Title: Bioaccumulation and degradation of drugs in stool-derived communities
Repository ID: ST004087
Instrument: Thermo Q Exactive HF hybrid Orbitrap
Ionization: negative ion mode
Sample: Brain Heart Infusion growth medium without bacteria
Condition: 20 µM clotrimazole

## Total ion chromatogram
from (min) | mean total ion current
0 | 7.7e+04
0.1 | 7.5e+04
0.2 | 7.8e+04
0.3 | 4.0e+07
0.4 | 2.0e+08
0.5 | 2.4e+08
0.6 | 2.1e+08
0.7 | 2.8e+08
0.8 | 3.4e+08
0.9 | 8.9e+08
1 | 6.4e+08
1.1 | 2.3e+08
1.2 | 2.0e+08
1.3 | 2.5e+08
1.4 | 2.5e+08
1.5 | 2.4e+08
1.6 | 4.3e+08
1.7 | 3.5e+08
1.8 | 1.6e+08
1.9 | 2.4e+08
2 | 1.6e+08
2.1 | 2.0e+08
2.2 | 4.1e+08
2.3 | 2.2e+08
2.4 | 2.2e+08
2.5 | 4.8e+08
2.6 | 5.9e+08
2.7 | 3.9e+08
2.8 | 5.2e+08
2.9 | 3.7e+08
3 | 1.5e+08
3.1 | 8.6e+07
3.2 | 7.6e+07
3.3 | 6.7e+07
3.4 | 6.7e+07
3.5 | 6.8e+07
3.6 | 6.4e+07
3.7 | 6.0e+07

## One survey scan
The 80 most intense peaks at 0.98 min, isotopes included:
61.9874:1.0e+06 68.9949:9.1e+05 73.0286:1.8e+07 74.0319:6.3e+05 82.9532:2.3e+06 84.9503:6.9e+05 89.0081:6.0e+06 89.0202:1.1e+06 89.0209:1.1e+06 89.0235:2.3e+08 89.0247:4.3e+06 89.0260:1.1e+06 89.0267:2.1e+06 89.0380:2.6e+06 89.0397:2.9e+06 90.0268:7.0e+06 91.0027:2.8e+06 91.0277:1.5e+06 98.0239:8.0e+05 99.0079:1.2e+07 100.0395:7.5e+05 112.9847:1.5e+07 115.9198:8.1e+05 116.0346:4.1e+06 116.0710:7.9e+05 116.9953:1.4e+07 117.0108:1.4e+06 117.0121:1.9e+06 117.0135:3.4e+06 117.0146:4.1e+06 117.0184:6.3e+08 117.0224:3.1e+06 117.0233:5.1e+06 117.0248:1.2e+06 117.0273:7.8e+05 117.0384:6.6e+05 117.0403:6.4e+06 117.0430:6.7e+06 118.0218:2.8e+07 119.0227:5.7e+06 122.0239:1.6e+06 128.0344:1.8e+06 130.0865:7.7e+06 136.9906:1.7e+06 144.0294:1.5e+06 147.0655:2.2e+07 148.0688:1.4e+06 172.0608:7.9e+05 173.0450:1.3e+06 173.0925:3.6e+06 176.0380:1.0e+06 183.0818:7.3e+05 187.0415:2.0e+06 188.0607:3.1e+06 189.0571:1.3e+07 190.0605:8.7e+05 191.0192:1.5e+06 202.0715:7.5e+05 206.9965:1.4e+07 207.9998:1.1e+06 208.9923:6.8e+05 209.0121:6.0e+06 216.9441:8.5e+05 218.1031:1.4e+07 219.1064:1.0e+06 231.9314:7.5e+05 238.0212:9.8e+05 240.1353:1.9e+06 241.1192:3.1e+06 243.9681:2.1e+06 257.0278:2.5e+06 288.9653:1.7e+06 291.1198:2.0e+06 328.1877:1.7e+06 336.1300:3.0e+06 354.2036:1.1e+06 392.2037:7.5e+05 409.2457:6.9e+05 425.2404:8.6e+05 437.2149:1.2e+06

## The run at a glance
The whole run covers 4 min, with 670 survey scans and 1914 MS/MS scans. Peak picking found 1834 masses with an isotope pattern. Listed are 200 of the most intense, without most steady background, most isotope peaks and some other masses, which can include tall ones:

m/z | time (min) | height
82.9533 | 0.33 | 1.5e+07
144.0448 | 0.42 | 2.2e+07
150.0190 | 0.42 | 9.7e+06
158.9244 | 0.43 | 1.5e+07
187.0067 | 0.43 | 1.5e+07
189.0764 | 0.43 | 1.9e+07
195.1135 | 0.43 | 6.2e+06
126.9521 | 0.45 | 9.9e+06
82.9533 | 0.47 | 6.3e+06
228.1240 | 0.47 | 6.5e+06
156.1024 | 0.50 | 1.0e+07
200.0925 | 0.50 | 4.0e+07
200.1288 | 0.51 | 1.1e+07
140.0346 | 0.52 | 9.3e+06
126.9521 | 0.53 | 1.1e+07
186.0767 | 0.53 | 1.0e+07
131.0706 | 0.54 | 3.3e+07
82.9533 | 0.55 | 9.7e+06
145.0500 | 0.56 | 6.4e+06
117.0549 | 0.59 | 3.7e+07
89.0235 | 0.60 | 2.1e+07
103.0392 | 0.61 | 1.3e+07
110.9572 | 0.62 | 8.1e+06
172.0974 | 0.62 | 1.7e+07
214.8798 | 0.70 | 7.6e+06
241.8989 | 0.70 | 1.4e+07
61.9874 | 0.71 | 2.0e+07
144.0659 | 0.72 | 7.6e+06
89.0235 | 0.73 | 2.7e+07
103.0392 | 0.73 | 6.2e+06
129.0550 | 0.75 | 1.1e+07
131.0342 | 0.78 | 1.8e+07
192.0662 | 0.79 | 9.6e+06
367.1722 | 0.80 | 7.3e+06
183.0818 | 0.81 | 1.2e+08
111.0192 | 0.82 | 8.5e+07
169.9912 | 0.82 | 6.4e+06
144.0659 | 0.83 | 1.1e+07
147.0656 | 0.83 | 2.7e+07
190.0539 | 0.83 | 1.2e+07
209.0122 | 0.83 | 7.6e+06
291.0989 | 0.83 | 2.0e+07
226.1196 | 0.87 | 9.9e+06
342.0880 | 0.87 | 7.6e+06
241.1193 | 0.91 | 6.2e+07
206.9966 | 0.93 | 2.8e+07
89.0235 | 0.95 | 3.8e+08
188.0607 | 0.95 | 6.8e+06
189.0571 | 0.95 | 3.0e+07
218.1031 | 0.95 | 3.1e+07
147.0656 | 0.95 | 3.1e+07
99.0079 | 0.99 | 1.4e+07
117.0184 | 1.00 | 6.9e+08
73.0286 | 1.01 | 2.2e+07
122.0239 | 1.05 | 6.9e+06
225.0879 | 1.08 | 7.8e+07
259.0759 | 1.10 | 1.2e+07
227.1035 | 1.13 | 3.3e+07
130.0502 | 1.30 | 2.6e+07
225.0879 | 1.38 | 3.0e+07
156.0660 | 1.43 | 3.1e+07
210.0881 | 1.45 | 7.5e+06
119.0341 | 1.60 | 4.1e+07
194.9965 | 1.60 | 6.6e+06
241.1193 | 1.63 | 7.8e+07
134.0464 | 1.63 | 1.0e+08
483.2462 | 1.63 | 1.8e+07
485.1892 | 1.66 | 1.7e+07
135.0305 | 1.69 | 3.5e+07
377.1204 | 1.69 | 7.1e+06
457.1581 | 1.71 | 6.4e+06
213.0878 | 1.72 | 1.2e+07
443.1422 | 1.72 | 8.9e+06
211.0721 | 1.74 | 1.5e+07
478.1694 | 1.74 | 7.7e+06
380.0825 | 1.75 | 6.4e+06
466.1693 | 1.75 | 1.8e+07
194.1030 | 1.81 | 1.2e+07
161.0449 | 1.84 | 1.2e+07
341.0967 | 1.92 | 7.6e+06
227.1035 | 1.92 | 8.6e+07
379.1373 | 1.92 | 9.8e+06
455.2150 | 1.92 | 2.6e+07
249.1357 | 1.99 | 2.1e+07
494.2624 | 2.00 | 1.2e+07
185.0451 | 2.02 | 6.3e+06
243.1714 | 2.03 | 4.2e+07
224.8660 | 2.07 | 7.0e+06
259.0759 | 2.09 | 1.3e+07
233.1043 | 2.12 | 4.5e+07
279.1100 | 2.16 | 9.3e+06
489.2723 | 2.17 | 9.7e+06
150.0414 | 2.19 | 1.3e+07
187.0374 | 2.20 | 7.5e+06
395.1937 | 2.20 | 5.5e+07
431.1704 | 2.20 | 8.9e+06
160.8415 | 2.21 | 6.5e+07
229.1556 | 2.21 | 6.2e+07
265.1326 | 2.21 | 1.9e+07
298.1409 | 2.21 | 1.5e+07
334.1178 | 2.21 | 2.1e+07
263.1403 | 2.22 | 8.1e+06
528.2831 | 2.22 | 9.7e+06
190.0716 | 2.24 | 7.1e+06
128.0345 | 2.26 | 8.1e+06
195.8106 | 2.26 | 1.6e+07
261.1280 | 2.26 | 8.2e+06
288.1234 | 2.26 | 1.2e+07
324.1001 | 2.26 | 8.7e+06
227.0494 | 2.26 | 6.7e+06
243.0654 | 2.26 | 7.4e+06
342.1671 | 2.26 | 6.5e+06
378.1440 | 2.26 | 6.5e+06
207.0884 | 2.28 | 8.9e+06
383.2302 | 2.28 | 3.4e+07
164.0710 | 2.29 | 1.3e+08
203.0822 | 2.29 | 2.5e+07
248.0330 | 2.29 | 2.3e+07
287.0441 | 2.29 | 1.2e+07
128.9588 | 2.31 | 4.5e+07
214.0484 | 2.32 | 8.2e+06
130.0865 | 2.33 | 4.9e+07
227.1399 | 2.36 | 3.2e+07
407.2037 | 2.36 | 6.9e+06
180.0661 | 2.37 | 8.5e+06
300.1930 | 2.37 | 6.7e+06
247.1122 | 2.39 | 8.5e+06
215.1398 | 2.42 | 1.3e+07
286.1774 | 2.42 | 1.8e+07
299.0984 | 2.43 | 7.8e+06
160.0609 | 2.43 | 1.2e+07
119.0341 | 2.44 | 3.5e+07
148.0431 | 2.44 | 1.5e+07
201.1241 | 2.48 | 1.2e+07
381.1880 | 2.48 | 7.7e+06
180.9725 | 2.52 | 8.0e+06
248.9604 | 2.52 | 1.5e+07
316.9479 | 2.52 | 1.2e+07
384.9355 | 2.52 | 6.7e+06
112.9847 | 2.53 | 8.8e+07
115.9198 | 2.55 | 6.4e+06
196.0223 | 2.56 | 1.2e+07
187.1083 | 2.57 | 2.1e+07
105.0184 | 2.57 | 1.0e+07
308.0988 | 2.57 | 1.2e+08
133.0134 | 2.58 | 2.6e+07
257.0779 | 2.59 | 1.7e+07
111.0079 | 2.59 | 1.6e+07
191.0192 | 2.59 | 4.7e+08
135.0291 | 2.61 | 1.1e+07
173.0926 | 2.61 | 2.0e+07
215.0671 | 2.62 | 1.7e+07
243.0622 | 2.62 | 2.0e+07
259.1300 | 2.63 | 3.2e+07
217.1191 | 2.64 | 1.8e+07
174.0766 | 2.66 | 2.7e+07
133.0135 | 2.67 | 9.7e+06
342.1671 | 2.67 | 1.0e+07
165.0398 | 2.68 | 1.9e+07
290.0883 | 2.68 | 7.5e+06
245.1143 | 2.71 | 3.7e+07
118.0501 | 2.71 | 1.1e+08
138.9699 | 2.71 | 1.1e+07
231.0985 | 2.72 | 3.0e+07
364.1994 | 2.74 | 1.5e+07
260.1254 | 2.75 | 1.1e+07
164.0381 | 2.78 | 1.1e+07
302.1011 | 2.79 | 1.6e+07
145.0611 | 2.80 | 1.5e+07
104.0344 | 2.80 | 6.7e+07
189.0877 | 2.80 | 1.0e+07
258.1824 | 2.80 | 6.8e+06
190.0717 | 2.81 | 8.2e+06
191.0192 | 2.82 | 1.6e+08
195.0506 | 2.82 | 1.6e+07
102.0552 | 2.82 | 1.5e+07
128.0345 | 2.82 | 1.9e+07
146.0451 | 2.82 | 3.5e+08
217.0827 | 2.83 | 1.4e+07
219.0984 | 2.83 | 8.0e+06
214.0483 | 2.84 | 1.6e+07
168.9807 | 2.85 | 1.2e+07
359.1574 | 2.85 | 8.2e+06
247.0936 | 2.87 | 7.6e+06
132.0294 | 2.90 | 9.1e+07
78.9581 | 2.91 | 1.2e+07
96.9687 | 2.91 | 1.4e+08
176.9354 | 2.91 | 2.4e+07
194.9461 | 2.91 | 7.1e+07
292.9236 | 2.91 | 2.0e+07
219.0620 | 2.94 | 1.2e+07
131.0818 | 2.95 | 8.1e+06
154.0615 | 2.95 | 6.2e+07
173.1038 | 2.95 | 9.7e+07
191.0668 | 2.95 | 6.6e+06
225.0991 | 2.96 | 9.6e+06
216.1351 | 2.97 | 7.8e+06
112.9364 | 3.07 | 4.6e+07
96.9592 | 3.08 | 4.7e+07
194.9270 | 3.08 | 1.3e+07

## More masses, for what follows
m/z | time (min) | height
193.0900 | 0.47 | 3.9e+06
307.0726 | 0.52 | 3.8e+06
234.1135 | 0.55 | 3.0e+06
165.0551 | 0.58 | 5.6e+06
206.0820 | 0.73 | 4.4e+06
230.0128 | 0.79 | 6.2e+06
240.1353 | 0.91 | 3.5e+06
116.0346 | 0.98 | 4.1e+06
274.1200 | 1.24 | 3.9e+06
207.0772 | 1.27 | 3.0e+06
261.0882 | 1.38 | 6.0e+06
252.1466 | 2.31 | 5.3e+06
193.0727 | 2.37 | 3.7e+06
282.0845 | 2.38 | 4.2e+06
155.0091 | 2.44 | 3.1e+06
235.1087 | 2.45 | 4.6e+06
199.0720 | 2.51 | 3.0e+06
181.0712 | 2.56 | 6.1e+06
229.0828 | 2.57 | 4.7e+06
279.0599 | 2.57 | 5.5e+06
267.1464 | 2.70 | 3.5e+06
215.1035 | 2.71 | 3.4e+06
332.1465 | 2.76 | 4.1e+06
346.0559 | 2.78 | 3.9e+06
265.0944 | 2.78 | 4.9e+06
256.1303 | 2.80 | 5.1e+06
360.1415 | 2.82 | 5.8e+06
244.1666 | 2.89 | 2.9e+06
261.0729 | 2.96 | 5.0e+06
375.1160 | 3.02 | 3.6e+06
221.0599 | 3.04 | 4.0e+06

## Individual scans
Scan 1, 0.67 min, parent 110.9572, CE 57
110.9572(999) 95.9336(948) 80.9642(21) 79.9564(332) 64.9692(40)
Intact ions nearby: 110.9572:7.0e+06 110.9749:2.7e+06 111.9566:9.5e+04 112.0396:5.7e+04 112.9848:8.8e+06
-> [M-H]- of CH4O2S2; best candidate, uncertain: (sulfanylsulfonyl)methane, CS(=O)(=O)S. Class: Sulfonyls.
Chance of each structure for CH4O2S2 [M-H]-: 0.53 (sulfanylsulfonyl)methane, CS(=O)(=O)S; 0.14 sulfinosulfanylmethane, CSS(=O)O; 0.33 not listed
Peak assignments: 64.9692 HO2S-; 110.9572 CH3O2S2- (precursor)

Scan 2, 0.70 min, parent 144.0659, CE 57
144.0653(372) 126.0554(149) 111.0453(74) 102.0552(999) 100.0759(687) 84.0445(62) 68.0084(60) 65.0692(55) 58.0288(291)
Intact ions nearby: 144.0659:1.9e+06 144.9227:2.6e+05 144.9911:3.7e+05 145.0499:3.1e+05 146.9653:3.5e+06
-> [M-H]-, C6H11NO3, CC(O)=NCCCC(=O)O, 4-acetamidobutanoate [level 2].
Peak assignments: 58.0288 C2H4NO-; 84.0445 C4H6NO- (piece *CCN=C(C)O); 100.0759 C5H10NO-; 102.0552 C4H8NO2-; 126.0554 C6H8NO2-; 144.0653 C6H10NO3- (precursor)

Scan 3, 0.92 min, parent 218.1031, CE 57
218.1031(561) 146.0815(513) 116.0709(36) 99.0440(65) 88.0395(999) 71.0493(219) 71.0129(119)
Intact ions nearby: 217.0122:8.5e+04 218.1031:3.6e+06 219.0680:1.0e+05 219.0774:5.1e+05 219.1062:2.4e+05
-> Putatively pantothenic acid (C9H17NO5, [M-H]-): CC(C)(CO)C(O)C(=O)NCCC(=O)O A positional isomer or stereoisomer could give the same spectrum. Compound class: Organooxygen compounds.
Peak assignments: 71.0129 C3H3O2-; 71.0493 C4H7O- (piece *C(C)(C)CO); 88.0395 C3H6NO2-; 99.0440 C5H7O2-; 116.0709 C5H10NO2-; 146.0815 C6H12NO3- (piece *NC(=O)C(O)C(C)(C)CO); 218.1031 C9H16NO5- (precursor)

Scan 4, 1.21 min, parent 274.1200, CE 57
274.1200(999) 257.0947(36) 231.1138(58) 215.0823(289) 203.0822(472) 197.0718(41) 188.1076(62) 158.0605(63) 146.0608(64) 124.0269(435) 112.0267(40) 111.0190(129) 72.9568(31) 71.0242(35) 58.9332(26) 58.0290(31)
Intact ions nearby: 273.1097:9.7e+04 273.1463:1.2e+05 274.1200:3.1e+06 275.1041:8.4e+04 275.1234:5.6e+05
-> Likely Cyclo(S-Phe-S-Gln), NC(=O)CCC1NC(=O)C(Cc2ccccc2)NC1=O or a close isomer (C14H17N3O3, [M-H]-). Class: Carboxylic acids and derivatives.
Peak assignments: 58.0290 C2H4NO-; 71.0242 C2H3N2O-; 111.0190 C4H3N2O2-; 146.0608 C9H8NO-; 158.0605 C10H8NO-; 188.1076 C12H14NO-; 197.0718 C12H9N2O-; 203.0822 C11H11N2O2-; 215.0823 C12H11N2O2-; 231.1138 C13H15N2O2-; 274.1200 C14H16N3O3- (precursor)

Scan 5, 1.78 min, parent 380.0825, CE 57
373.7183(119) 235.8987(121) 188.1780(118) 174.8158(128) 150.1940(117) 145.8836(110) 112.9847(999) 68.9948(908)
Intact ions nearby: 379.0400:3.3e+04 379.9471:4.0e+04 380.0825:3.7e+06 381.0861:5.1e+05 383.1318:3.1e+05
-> Likely Adenosine, Nc1ncnc2c1ncn2C1OC(CO)C(O)C1O (C10H13N5O4, [M+CF3COO]-). This ion alone may not settle the call.
Peak assignments: 68.9948 CF3-; 112.9847 C2F3O2-

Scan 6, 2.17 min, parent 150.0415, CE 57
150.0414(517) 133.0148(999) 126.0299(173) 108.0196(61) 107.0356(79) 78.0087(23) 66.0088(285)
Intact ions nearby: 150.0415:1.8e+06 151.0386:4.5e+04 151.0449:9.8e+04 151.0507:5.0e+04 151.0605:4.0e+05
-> guanine, C5H5N5O, [M-H]-, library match (level 2). SMILES Oc1nc(=N)[nH]c2[nH]cnc12 A positional isomer or stereoisomer could give the same spectrum. (Imidazopyrimidines).
Peak assignments: 78.0087 C3N3-; 107.0356 C4H3N4-; 108.0196 C4H2N3O-; 150.0414 C5H4N5O- (precursor)

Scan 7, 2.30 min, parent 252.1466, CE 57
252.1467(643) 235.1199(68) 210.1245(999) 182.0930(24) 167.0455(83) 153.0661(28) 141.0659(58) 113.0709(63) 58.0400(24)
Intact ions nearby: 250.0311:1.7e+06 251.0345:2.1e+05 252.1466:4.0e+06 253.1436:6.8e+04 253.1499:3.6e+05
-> Tentatively Verpacamide A, NC(N)=NCCCC1NC(=O)C2CCCN2C1=O or a related isomer (C11H19N5O2, [M-H]-). Class: Carboxylic acids and derivatives.
Peak assignments: 113.0709 C5H9N2O-; 141.0659 C6H9N2O2-; 210.1245 C10H16N3O2-; 235.1199 C11H15N4O2-; 252.1467 C11H18N5O2- (precursor)

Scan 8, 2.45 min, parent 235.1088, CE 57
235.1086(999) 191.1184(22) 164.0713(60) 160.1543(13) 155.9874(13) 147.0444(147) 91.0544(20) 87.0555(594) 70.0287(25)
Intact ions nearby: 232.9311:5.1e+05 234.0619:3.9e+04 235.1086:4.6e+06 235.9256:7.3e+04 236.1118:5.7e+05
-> [M-H]-, C12H16N2O3, c1cccc(CC(NC(=O)C(C)N)C(=O)O)c1, Ala-phe [level 2].
Peak assignments: 87.0555 C3H7N2O-; 91.0544 C7H7- (piece *Cc1ccccc1); 147.0444 C9H7O2- (piece *C(Cc1ccccc1)C(=O)O); 164.0713 C9H10NO2- (piece *NC(Cc1ccccc1)C(=O)O); 191.1184 C11H15N2O-; 235.1086 C12H15N2O3- (precursor)

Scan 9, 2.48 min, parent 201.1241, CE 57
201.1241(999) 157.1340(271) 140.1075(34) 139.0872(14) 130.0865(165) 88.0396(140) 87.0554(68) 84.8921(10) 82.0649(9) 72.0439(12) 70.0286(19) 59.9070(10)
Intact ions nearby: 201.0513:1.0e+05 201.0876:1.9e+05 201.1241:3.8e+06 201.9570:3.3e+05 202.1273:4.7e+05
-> C9H18N2O3, seen as [M-H]-. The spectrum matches Ala-Leu, C(C)(C)CC(NC(=O)C(C)N)C(=O)O (MSI level 2). The isomer Ala-Ile (CCC(C)C(NC(=O)C(C)N)C(=O)O) fits about as well.
Peak assignments: 70.0286 C3H4NO-; 87.0554 C3H7N2O-; 130.0865 C6H12NO2-; 140.1075 C8H14NO-; 157.1340 C8H17N2O-; 201.1241 C9H17N2O3- (precursor)

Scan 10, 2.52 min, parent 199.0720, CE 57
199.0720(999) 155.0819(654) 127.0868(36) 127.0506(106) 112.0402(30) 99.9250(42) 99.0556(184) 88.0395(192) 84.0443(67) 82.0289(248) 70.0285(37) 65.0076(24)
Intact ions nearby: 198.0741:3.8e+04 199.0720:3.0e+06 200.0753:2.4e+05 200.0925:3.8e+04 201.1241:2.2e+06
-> Likely 2-[[(2S)-5-oxopyrrolidine-2-carbonyl]amino]propanoic acid, CC(NC(=O)C1CCC(=O)N1)C(=O)O or a close isomer (C8H12N2O4, [M-H]-). Class: Carboxylic acids and derivatives.
Peak assignments: 70.0285 C3H4NO-; 82.0289 C4H4NO-; 84.0443 C4H6NO-; 88.0395 C3H6NO2-; 99.0556 C4H7N2O-; 112.0402 C5H6NO2-; 127.0506 C5H7N2O2-; 127.0868 C6H11N2O-; 155.0819 C7H11N2O2-; 199.0720 C8H11N2O4- (precursor)

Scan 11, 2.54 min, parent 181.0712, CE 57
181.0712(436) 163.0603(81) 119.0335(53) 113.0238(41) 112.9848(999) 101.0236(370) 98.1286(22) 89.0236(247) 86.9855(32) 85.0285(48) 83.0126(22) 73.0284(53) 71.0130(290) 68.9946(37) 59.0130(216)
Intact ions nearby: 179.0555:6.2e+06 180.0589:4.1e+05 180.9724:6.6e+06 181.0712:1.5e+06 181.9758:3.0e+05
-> Likely Mannitol, OCC(O)C(O)C(O)C(O)CO or a close isomer (C6H14O6, [M-H]-). Class: Organooxygen compounds. The spectrum may be mixed.
Peak assignments: 59.0130 C2H3O2-; 71.0130 C3H3O2-; 73.0284 C3H5O2-; 85.0285 C4H5O2-; 89.0236 C3H5O3-; 101.0236 C4H5O3-; 113.0238 C5H5O3-; 119.0335 C4H7O4-; 163.0603 C6H11O5-; 181.0712 C6H13O6- (precursor)

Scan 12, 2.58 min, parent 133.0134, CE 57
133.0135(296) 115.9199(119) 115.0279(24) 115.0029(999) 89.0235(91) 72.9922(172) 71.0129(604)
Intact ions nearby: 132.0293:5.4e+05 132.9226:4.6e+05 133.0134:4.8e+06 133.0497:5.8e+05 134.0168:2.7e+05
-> Malic acid, C4H6O5, [M-H]-, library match (level 2). SMILES O=C(O)CC(O)C(=O)O Stereochemistry is not determined.
Peak assignments: 71.0129 C3H3O2-; 72.9922 C2HO3-; 89.0235 C3H5O3-; 115.0029 C4H3O4-; 133.0135 C4H5O5- (precursor)

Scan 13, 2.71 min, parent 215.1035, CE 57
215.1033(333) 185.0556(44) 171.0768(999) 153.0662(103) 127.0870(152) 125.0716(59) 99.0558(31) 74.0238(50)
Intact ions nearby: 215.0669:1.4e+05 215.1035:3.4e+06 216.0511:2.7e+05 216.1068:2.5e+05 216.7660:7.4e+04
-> Likely prolylthreonine, CC(O)C(NC(=O)C1CCCN1)C(=O)O or a close isomer (C9H16N2O4, [M-H]-). Class: Carboxylic acids and derivatives.
Peak assignments: 74.0238 C2H4NO2-; 125.0716 C6H9N2O-; 127.0870 C6H11N2O-; 153.0662 C7H9N2O2-; 171.0768 C7H11N2O3-; 185.0556 C7H9N2O4-; 215.1033 C9H15N2O4- (precursor)

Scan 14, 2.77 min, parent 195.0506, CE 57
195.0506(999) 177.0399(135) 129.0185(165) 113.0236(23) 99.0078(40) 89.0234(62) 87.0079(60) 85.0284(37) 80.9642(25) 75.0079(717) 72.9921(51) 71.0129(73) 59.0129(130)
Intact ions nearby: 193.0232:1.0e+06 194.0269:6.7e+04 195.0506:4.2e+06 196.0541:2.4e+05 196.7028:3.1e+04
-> Tentative: Gluconic acid (C6H12O7, [M-H]-), O=C(O)C(O)C(O)C(O)C(O)CO, or a close isomer.
Peak assignments: 59.0129 C2H3O2-; 71.0129 C3H3O2-; 72.9921 C2HO3-; 75.0079 C2H3O3-; 85.0284 C4H5O2-; 87.0079 C3H3O3-; 89.0234 C3H5O3-; 99.0078 C4H3O3-; 129.0185 C5H5O4-; 177.0399 C6H9O6-; 195.0506 C6H11O7- (precursor)

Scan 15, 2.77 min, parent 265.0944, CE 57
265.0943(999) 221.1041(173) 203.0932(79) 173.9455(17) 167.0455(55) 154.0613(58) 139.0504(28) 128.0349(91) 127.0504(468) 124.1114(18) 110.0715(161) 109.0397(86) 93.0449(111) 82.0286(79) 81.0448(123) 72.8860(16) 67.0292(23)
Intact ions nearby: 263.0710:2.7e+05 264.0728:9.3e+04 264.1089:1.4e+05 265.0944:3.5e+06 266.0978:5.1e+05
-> Likely O=C1CCC(C(=O)NC(Cc2cnc[nH]2)C(=O)O)N1 or a close isomer (C11H14N4O4, [M-H]-).
Peak assignments: 67.0292 C3H3N2-; 81.0448 C4H5N2-; 82.0286 C4H4NO-; 93.0449 C5H5N2-; 109.0397 C5H5N2O-; 110.0715 C5H8N3-; 127.0504 C5H7N2O2-; 128.0349 C5H6NO3-; 139.0504 C6H7N2O2-; 154.0613 C6H8N3O2-; 167.0455 C7H7N2O3-; 203.0932 C10H11N4O-; 221.1041 C10H13N4O2-; 265.0943 C11H13N4O4- (precursor)

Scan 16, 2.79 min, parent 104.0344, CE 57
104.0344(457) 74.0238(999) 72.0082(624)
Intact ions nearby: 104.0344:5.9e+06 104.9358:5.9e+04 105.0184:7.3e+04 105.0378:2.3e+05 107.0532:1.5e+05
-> Likely SERINE, NC(CO)C(=O)O (C3H7NO3, [M-H]-). A better scan would help confirm this.
Chance of each structure for C3H7NO3 [M-H]-: 0.86 SERINE, NC(CO)C(=O)O; 0.14 not listed
Peak assignments: 72.0082 C2H2NO2-; 74.0238 C2H4NO2- glycinate; 104.0344 C3H6NO3- (precursor)

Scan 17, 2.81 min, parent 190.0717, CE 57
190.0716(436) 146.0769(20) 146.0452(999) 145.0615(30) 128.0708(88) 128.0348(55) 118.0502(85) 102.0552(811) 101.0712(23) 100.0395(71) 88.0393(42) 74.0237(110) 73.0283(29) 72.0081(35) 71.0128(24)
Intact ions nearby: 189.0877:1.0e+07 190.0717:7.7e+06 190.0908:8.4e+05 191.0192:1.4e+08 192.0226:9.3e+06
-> [M-H]- of C7H13NO5; best candidate, uncertain: N-lactoylthreonine, CC(O)C(=O)NC(C(=O)O)C(C)O. Class: Carboxylic acids and derivatives.
Chance of each structure for C7H13NO5 [M-H]-: 0.65 N-lactoylthreonine, CC(O)C(=O)NC(C(=O)O)C(C)O; 0.35 not listed
Peak assignments: 74.0237 C2H4NO2-; 88.0393 C3H6NO2-; 100.0395 C4H6NO2-; 102.0552 C4H8NO2-; 118.0502 C4H8NO3-; 128.0348 C5H6NO3-; 128.0708 C6H10NO2-; 146.0452 C5H8NO4-; 190.0716 C7H12NO5- (precursor)

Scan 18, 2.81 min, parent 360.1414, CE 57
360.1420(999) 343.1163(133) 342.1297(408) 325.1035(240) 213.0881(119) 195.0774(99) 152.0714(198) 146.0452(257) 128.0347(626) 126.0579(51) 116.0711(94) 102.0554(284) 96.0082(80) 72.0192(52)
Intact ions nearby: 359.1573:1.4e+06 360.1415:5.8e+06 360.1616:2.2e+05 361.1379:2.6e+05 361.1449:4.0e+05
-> Tentatively Asp-Val-Glu, CC(C)C(NC(=O)C(N)CC(=O)O)C(=O)NC(CCC(=O)O)C(=O)O or a related isomer (C14H23N3O8, [M-H]-). Class: Polypeptides.
Peak assignments: 96.0082 C4H2NO2-; 102.0554 C4H8NO2-; 116.0711 C5H10NO2-; 128.0347 C5H6NO3-; 146.0452 C5H8NO4-; 152.0714 C8H10NO2-; 195.0774 C9H11N2O3-; 213.0881 C9H13N2O4-; 325.1035 C14H17N2O7-; 342.1297 C14H20N3O7-; 360.1420 C14H22N3O8- (precursor)

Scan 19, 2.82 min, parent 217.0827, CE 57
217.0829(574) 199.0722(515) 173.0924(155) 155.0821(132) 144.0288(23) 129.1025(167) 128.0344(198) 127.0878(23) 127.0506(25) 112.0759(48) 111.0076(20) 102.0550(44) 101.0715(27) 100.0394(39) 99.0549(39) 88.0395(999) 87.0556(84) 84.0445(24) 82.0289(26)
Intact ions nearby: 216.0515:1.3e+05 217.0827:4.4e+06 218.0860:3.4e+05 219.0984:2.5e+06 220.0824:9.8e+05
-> Likely Alanine glutamate, CC(N)C(=O)NC(CCC(=O)O)C(=O)O or a close isomer (C8H14N2O5, [M-H]-). Class: Carboxylic acids and derivatives.
Peak assignments: 87.0556 C3H7N2O-; 88.0395 C3H6NO2-; 102.0550 C4H8NO2-; 112.0759 C6H10NO-; 128.0344 C5H6NO3-; 129.1025 C6H13N2O-; 155.0821 C7H11N2O2-; 173.0924 C7H13N2O3-; 199.0722 C8H11N2O4-; 217.0829 C8H13N2O5- (precursor)

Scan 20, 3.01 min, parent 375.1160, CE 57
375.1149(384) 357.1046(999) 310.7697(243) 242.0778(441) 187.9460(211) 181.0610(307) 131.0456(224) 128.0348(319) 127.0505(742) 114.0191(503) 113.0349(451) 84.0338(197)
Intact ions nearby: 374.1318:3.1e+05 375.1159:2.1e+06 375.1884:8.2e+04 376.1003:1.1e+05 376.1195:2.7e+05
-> Likely Asp-Glu-Asn, NC(=O)CC(NC(=O)C(CCC(=O)O)NC(=O)C(N)CC(=O)O)C(=O)O or a close isomer (C13H20N4O9, [M-H]-).
Peak assignments: 113.0349 C4H5N2O2-; 114.0191 C4H4NO3-; 127.0505 C5H7N2O2-; 128.0348 C5H6NO3-; 131.0456 C4H7N2O3-; 181.0610 C8H9N2O3-; 357.1046 C13H17N4O8-; 375.1149 C13H19N4O9- (precursor)

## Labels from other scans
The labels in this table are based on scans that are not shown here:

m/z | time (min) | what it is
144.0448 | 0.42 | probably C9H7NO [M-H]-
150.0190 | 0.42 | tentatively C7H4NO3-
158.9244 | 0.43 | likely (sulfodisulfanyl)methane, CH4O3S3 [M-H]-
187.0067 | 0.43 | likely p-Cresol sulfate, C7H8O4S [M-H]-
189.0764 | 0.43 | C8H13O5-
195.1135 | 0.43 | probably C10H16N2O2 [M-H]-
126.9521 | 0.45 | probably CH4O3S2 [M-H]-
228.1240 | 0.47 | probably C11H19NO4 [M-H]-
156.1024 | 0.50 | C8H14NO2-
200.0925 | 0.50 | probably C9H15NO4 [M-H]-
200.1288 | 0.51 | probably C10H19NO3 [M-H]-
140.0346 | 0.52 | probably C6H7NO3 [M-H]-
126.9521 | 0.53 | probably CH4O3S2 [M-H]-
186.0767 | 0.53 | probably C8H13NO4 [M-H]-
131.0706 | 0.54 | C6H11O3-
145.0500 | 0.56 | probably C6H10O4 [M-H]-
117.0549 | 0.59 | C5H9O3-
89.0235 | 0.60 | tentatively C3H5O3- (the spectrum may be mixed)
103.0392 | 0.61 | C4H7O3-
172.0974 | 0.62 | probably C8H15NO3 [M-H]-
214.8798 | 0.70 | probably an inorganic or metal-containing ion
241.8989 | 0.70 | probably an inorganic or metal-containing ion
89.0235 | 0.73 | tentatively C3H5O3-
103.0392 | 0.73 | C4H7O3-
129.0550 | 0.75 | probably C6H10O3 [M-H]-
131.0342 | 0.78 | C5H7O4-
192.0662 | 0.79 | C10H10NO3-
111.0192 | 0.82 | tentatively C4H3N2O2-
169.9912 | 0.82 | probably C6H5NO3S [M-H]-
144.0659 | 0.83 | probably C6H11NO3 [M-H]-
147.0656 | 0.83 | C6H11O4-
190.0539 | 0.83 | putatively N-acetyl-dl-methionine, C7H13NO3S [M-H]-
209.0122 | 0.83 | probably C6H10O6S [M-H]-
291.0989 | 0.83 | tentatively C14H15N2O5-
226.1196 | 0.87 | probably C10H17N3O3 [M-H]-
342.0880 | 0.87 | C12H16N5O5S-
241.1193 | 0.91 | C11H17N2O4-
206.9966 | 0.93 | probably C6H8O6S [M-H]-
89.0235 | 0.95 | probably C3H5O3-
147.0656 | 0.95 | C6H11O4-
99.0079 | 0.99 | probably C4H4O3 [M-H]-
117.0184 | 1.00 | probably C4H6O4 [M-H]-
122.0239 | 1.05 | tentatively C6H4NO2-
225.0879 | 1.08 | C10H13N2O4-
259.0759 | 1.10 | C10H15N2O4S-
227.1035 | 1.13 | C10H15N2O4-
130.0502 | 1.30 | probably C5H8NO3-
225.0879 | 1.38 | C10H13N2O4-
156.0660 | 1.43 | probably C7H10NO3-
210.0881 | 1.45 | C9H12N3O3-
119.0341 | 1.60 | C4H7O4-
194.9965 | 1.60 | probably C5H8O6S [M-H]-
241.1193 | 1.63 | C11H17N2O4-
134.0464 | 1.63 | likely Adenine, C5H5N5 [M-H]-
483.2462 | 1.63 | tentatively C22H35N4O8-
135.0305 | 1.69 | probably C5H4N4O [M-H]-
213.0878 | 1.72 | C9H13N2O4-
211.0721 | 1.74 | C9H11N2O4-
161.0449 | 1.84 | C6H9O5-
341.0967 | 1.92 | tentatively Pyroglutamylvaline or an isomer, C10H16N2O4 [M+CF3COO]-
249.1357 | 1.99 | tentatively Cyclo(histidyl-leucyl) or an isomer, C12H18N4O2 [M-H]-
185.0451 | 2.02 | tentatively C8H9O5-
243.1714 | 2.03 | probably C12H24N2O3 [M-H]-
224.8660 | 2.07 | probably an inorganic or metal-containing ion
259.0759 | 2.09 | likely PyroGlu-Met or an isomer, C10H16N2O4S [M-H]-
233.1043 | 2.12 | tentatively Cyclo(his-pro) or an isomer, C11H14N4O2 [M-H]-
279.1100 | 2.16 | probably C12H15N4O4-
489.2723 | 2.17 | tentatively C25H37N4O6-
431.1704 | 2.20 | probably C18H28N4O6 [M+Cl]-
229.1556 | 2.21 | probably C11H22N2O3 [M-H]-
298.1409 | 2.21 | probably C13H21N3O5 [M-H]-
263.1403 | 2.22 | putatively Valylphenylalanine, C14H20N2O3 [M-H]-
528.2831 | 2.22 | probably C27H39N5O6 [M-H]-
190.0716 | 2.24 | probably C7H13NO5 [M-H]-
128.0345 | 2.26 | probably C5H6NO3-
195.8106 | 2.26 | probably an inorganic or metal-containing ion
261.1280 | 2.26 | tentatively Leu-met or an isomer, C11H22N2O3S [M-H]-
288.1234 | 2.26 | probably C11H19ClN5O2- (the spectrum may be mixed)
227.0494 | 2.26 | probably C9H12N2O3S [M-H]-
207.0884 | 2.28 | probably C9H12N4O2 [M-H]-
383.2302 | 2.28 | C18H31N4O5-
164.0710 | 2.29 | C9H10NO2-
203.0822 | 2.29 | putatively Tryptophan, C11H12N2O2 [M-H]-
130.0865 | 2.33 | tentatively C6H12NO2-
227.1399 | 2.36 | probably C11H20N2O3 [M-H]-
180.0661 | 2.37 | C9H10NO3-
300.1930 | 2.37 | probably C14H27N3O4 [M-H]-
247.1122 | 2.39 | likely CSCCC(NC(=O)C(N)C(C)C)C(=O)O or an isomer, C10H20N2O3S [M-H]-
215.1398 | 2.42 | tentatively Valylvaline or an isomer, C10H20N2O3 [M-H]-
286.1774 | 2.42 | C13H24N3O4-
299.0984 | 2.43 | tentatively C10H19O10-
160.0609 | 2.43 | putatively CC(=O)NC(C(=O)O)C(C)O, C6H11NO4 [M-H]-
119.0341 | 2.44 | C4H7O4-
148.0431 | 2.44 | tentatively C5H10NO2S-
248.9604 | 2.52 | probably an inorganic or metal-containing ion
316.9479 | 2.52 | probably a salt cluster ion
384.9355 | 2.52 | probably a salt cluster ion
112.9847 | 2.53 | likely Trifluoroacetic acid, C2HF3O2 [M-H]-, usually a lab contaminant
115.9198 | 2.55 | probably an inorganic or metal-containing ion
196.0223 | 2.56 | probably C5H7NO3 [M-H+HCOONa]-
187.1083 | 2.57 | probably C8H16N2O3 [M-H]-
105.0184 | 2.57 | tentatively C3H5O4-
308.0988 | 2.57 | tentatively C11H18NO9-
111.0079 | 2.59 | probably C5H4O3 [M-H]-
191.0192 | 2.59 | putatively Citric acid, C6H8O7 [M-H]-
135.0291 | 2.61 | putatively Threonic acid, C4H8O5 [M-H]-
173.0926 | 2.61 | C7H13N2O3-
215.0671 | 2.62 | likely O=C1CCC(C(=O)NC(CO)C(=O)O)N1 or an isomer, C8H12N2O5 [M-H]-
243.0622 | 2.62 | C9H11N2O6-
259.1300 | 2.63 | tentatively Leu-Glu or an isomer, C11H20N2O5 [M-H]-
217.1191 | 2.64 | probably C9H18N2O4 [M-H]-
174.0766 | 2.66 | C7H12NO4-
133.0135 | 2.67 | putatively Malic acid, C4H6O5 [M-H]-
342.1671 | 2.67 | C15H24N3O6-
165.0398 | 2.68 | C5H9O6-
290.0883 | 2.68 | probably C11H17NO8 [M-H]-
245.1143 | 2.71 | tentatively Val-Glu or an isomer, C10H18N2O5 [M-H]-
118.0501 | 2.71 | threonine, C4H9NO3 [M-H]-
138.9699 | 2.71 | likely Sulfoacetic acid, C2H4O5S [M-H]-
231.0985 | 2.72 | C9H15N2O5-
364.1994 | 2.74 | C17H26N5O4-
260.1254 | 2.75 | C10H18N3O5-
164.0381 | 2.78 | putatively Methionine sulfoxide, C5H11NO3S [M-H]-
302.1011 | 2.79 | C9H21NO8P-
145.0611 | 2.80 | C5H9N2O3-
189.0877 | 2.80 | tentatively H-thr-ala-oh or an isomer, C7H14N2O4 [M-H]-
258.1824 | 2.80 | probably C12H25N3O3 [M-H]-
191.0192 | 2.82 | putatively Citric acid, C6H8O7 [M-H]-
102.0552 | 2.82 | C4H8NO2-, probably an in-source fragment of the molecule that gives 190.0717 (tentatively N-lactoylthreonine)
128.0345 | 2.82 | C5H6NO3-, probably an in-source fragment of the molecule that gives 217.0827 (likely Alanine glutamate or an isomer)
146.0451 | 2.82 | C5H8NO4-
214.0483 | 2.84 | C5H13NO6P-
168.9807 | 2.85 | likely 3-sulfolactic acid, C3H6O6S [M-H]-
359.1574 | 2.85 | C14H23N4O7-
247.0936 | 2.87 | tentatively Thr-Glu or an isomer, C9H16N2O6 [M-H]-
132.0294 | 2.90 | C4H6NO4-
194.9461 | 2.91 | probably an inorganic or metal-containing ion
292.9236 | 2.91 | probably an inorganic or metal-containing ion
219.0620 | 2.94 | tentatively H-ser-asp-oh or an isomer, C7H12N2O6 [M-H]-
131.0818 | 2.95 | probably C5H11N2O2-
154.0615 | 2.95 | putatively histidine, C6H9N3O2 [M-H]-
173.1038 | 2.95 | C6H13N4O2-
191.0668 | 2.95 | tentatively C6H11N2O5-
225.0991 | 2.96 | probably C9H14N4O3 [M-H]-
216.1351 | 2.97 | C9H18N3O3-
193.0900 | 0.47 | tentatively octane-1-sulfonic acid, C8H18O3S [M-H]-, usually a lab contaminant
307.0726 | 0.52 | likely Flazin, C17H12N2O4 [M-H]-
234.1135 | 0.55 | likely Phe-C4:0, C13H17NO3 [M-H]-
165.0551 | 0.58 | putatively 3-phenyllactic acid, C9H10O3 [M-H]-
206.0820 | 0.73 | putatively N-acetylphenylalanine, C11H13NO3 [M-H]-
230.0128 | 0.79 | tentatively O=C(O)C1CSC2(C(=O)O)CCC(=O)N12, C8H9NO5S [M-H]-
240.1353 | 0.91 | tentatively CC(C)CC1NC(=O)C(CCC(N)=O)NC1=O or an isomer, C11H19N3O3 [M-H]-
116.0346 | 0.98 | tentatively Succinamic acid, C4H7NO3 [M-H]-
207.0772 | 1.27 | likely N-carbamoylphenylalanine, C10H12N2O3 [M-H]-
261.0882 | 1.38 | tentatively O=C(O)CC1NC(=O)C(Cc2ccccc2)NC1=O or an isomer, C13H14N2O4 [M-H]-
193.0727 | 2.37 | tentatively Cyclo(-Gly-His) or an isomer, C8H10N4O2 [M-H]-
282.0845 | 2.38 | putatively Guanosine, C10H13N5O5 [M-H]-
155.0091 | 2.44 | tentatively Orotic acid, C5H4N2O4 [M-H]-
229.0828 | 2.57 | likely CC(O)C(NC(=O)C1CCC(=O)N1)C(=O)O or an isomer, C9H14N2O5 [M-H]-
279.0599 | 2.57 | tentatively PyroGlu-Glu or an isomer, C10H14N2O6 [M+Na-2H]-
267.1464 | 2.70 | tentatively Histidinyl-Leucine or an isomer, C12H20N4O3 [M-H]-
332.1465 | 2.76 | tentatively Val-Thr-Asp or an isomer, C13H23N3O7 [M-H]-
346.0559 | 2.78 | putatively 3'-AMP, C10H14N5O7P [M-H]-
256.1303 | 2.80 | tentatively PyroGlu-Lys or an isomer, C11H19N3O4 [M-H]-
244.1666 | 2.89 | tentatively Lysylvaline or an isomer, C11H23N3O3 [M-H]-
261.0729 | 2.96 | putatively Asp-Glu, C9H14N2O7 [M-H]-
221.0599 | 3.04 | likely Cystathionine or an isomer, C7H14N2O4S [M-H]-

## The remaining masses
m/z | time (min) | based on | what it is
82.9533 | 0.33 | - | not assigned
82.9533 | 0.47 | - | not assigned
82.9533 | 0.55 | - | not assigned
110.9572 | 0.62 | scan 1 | tentatively (sulfanylsulfonyl)methane, CH4O2S2 [M-H]-
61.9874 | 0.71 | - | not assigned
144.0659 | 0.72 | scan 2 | putatively 4-acetamidobutanoate, C6H11NO3 [M-H]-
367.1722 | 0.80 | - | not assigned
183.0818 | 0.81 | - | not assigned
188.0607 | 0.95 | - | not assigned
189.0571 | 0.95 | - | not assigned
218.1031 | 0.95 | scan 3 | putatively pantothenic acid, C9H17NO5 [M-H]-
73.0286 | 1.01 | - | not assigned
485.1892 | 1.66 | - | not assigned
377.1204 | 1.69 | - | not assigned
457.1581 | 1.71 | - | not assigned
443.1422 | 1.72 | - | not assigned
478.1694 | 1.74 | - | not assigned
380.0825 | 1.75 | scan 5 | likely Adenosine, C10H13N5O4 [M+CF3COO]-
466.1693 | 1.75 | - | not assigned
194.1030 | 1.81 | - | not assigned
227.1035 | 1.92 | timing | probably [M-H]- of the molecule that gives 341.0967 (tentatively Pyroglutamylvaline or an isomer)
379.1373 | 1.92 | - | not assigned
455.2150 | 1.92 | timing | probably [2M-H]- of the molecule that gives 341.0967 (tentatively Pyroglutamylvaline or an isomer)
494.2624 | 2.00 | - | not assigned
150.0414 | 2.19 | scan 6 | putatively guanine, C5H5N5O [M-H]-
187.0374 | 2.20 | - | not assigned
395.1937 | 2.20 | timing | probably [M-H]- of the molecule that gives 431.1704 (C18H28N4O6)
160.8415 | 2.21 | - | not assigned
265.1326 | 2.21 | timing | probably [M+Cl]- of the molecule that gives 229.1556 (C11H22N2O3)
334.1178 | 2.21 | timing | probably [M+Cl]- of the molecule that gives 298.1409 (C13H21N3O5)
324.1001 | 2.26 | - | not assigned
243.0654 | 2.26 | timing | probably [M+Cl]- of the molecule that gives 207.0884 (C9H12N4O2)
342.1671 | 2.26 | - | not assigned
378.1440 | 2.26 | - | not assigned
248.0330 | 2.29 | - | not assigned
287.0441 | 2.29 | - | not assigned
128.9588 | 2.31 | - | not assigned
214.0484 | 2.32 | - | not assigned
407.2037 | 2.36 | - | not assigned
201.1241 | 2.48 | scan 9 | putatively Ala-Leu or an isomer, C9H18N2O3 [M-H]-
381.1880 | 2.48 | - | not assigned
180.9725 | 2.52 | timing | probably [M-H+HCOONa]- of the molecule that gives 112.9847 (likely Trifluoroacetic acid), usually a lab contaminant
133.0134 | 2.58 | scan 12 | putatively Malic acid, C4H6O5 [M-H]-
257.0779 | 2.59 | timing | probably [M-H]- of the molecule that gives 279.0599 (tentatively PyroGlu-Glu or an isomer)
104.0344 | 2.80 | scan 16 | likely SERINE, C3H7NO3 [M-H]-
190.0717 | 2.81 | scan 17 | tentatively N-lactoylthreonine, C7H13NO5 [M-H]-
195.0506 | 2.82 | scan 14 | tentatively Gluconic acid or an isomer, C6H12O7 [M-H]-
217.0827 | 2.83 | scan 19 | likely Alanine glutamate or an isomer, C8H14N2O5 [M-H]-
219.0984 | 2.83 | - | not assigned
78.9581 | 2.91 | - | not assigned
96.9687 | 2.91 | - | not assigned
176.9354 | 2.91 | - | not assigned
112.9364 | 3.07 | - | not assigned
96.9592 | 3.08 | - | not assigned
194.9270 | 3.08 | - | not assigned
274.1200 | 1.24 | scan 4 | likely Cyclo(S-Phe-S-Gln) or an isomer, C14H17N3O3 [M-H]-
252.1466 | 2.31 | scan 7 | tentatively Verpacamide A or an isomer, C11H19N5O2 [M-H]-
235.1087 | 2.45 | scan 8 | putatively Ala-phe, C12H16N2O3 [M-H]-
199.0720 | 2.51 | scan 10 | likely 2-[[(2S)-5-oxopyrrolidine-2-carbonyl]amino]propanoic acid or an isomer, C8H12N2O4 [M-H]-
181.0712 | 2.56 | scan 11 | likely Mannitol or an isomer, C6H14O6 [M-H]- (the spectrum may be mixed)
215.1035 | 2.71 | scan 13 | likely prolylthreonine or an isomer, C9H16N2O4 [M-H]-
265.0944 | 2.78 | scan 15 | likely O=C1CCC(C(=O)NC(Cc2cnc[nH]2)C(=O)O)N1 or an isomer, C11H14N4O4 [M-H]-
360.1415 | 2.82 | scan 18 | tentatively Asp-Val-Glu or an isomer, C14H23N3O8 [M-H]-
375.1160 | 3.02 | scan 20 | likely Asp-Glu-Asn or an isomer, C13H20N4O9 [M-H]-

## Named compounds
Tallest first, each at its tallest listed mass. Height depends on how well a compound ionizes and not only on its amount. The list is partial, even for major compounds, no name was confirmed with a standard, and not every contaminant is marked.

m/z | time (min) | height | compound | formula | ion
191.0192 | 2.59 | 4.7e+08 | putatively Citric acid | C6H8O7 | [M-H]-
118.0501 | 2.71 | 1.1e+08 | threonine | C4H9NO3 | [M-H]-
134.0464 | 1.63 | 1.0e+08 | likely Adenine | C5H5N5 | [M-H]-
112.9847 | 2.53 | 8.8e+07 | likely Trifluoroacetic acid, usually a lab contaminant | C2HF3O2 | [M-H]-
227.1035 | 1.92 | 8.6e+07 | tentatively Pyroglutamylvaline or an isomer | C10H16N2O4 | probably [M-H]-
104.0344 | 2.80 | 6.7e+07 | likely SERINE | C3H7NO3 | [M-H]-
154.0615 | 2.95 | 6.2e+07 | putatively histidine | C6H9N3O2 | [M-H]-
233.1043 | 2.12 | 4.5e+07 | tentatively Cyclo(his-pro) or an isomer | C11H14N4O2 | [M-H]-
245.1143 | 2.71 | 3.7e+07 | tentatively Val-Glu or an isomer | C10H18N2O5 | [M-H]-
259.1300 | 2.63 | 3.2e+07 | tentatively Leu-Glu or an isomer | C11H20N2O5 | [M-H]-
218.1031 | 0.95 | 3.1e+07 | putatively pantothenic acid | C9H17NO5 | [M-H]-
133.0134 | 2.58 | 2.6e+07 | putatively Malic acid | C4H6O5 | [M-H]-
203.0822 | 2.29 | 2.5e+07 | putatively Tryptophan | C11H12N2O2 | [M-H]-
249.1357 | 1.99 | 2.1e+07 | tentatively Cyclo(histidyl-leucyl) or an isomer | C12H18N4O2 | [M-H]-
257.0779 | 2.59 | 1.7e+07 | tentatively PyroGlu-Glu or an isomer | C10H14N2O6 | probably [M-H]-
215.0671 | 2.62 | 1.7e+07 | likely O=C1CCC(C(=O)NC(CO)C(=O)O)N1 or an isomer | C8H12N2O5 | [M-H]-
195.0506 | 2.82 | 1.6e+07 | tentatively Gluconic acid or an isomer | C6H12O7 | [M-H]-
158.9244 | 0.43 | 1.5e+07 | likely (sulfodisulfanyl)methane | CH4O3S3 | [M-H]-
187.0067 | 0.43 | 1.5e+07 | likely p-Cresol sulfate | C7H8O4S | [M-H]-
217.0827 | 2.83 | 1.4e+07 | likely Alanine glutamate or an isomer | C8H14N2O5 | [M-H]-
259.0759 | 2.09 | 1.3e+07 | likely PyroGlu-Met or an isomer | C10H16N2O4S | [M-H]-
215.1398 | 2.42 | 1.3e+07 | tentatively Valylvaline or an isomer | C10H20N2O3 | [M-H]-
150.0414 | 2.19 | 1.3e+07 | putatively guanine | C5H5N5O | [M-H]-
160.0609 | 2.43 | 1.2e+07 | putatively CC(=O)NC(C(=O)O)C(C)O | C6H11NO4 | [M-H]-
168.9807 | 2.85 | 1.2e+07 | likely 3-sulfolactic acid | C3H6O6S | [M-H]-
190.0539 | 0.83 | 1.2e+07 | putatively N-acetyl-dl-methionine | C7H13NO3S | [M-H]-
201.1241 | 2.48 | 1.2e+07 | putatively Ala-Leu or an isomer | C9H18N2O3 | [M-H]-
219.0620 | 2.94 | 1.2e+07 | tentatively H-ser-asp-oh or an isomer | C7H12N2O6 | [M-H]-
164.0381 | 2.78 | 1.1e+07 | putatively Methionine sulfoxide | C5H11NO3S | [M-H]-
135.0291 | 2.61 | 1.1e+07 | putatively Threonic acid | C4H8O5 | [M-H]-
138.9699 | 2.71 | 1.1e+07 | likely Sulfoacetic acid | C2H4O5S | [M-H]-
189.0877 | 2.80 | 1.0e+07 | tentatively H-thr-ala-oh or an isomer | C7H14N2O4 | [M-H]-
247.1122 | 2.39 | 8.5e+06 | likely CSCCC(NC(=O)C(N)C(C)C)C(=O)O or an isomer | C10H20N2O3S | [M-H]-
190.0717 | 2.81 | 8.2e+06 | tentatively N-lactoylthreonine | C7H13NO5 | [M-H]-
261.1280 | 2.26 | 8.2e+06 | tentatively Leu-met or an isomer | C11H22N2O3S | [M-H]-
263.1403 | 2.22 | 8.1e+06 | putatively Valylphenylalanine | C14H20N2O3 | [M-H]-
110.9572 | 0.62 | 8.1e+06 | tentatively (sulfanylsulfonyl)methane | CH4O2S2 | [M-H]-
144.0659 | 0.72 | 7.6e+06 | putatively 4-acetamidobutanoate | C6H11NO3 | [M-H]-
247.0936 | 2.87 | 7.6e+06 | tentatively Thr-Glu or an isomer | C9H16N2O6 | [M-H]-
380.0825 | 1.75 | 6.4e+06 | likely Adenosine | C10H13N5O4 | [M+CF3COO]-
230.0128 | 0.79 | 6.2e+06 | tentatively O=C(O)C1CSC2(C(=O)O)CCC(=O)N12 | C8H9NO5S | [M-H]-
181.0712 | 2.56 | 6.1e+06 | likely Mannitol or an isomer (the spectrum may be mixed) | C6H14O6 | [M-H]-
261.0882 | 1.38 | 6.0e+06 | tentatively O=C(O)CC1NC(=O)C(Cc2ccccc2)NC1=O or an isomer | C13H14N2O4 | [M-H]-
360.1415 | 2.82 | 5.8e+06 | tentatively Asp-Val-Glu or an isomer | C14H23N3O8 | [M-H]-
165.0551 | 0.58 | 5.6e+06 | putatively 3-phenyllactic acid | C9H10O3 | [M-H]-
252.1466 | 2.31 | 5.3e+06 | tentatively Verpacamide A or an isomer | C11H19N5O2 | [M-H]-
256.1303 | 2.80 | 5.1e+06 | tentatively PyroGlu-Lys or an isomer | C11H19N3O4 | [M-H]-
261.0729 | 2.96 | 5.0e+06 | putatively Asp-Glu | C9H14N2O7 | [M-H]-
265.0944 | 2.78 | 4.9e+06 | likely O=C1CCC(C(=O)NC(Cc2cnc[nH]2)C(=O)O)N1 or an isomer | C11H14N4O4 | [M-H]-
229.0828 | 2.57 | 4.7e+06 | likely CC(O)C(NC(=O)C1CCC(=O)N1)C(=O)O or an isomer | C9H14N2O5 | [M-H]-
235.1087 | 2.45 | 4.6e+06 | putatively Ala-phe | C12H16N2O3 | [M-H]-
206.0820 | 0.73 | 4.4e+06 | putatively N-acetylphenylalanine | C11H13NO3 | [M-H]-
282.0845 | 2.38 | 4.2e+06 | putatively Guanosine | C10H13N5O5 | [M-H]-
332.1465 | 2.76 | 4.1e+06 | tentatively Val-Thr-Asp or an isomer | C13H23N3O7 | [M-H]-
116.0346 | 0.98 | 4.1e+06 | tentatively Succinamic acid | C4H7NO3 | [M-H]-
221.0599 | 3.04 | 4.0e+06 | likely Cystathionine or an isomer | C7H14N2O4S | [M-H]-
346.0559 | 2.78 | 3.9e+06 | putatively 3'-AMP | C10H14N5O7P | [M-H]-
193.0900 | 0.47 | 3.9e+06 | tentatively octane-1-sulfonic acid, usually a lab contaminant | C8H18O3S | [M-H]-
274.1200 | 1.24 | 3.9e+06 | likely Cyclo(S-Phe-S-Gln) or an isomer | C14H17N3O3 | [M-H]-
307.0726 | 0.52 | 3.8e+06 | likely Flazin | C17H12N2O4 | [M-H]-
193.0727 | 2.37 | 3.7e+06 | tentatively Cyclo(-Gly-His) or an isomer | C8H10N4O2 | [M-H]-
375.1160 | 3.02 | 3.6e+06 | likely Asp-Glu-Asn or an isomer | C13H20N4O9 | [M-H]-
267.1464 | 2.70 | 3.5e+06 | tentatively Histidinyl-Leucine or an isomer | C12H20N4O3 | [M-H]-
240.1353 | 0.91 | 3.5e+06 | tentatively CC(C)CC1NC(=O)C(CCC(N)=O)NC1=O or an isomer | C11H19N3O3 | [M-H]-
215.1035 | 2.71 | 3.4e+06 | likely prolylthreonine or an isomer | C9H16N2O4 | [M-H]-
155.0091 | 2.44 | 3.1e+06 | tentatively Orotic acid | C5H4N2O4 | [M-H]-
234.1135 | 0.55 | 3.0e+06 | likely Phe-C4:0 | C13H17NO3 | [M-H]-
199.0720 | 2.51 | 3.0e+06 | likely 2-[[(2S)-5-oxopyrrolidine-2-carbonyl]amino]propanoic acid or an isomer | C8H12N2O4 | [M-H]-
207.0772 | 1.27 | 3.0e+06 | likely N-carbamoylphenylalanine | C10H12N2O3 | [M-H]-
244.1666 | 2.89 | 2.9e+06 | tentatively Lysylvaline or an isomer | C11H23N3O3 | [M-H]-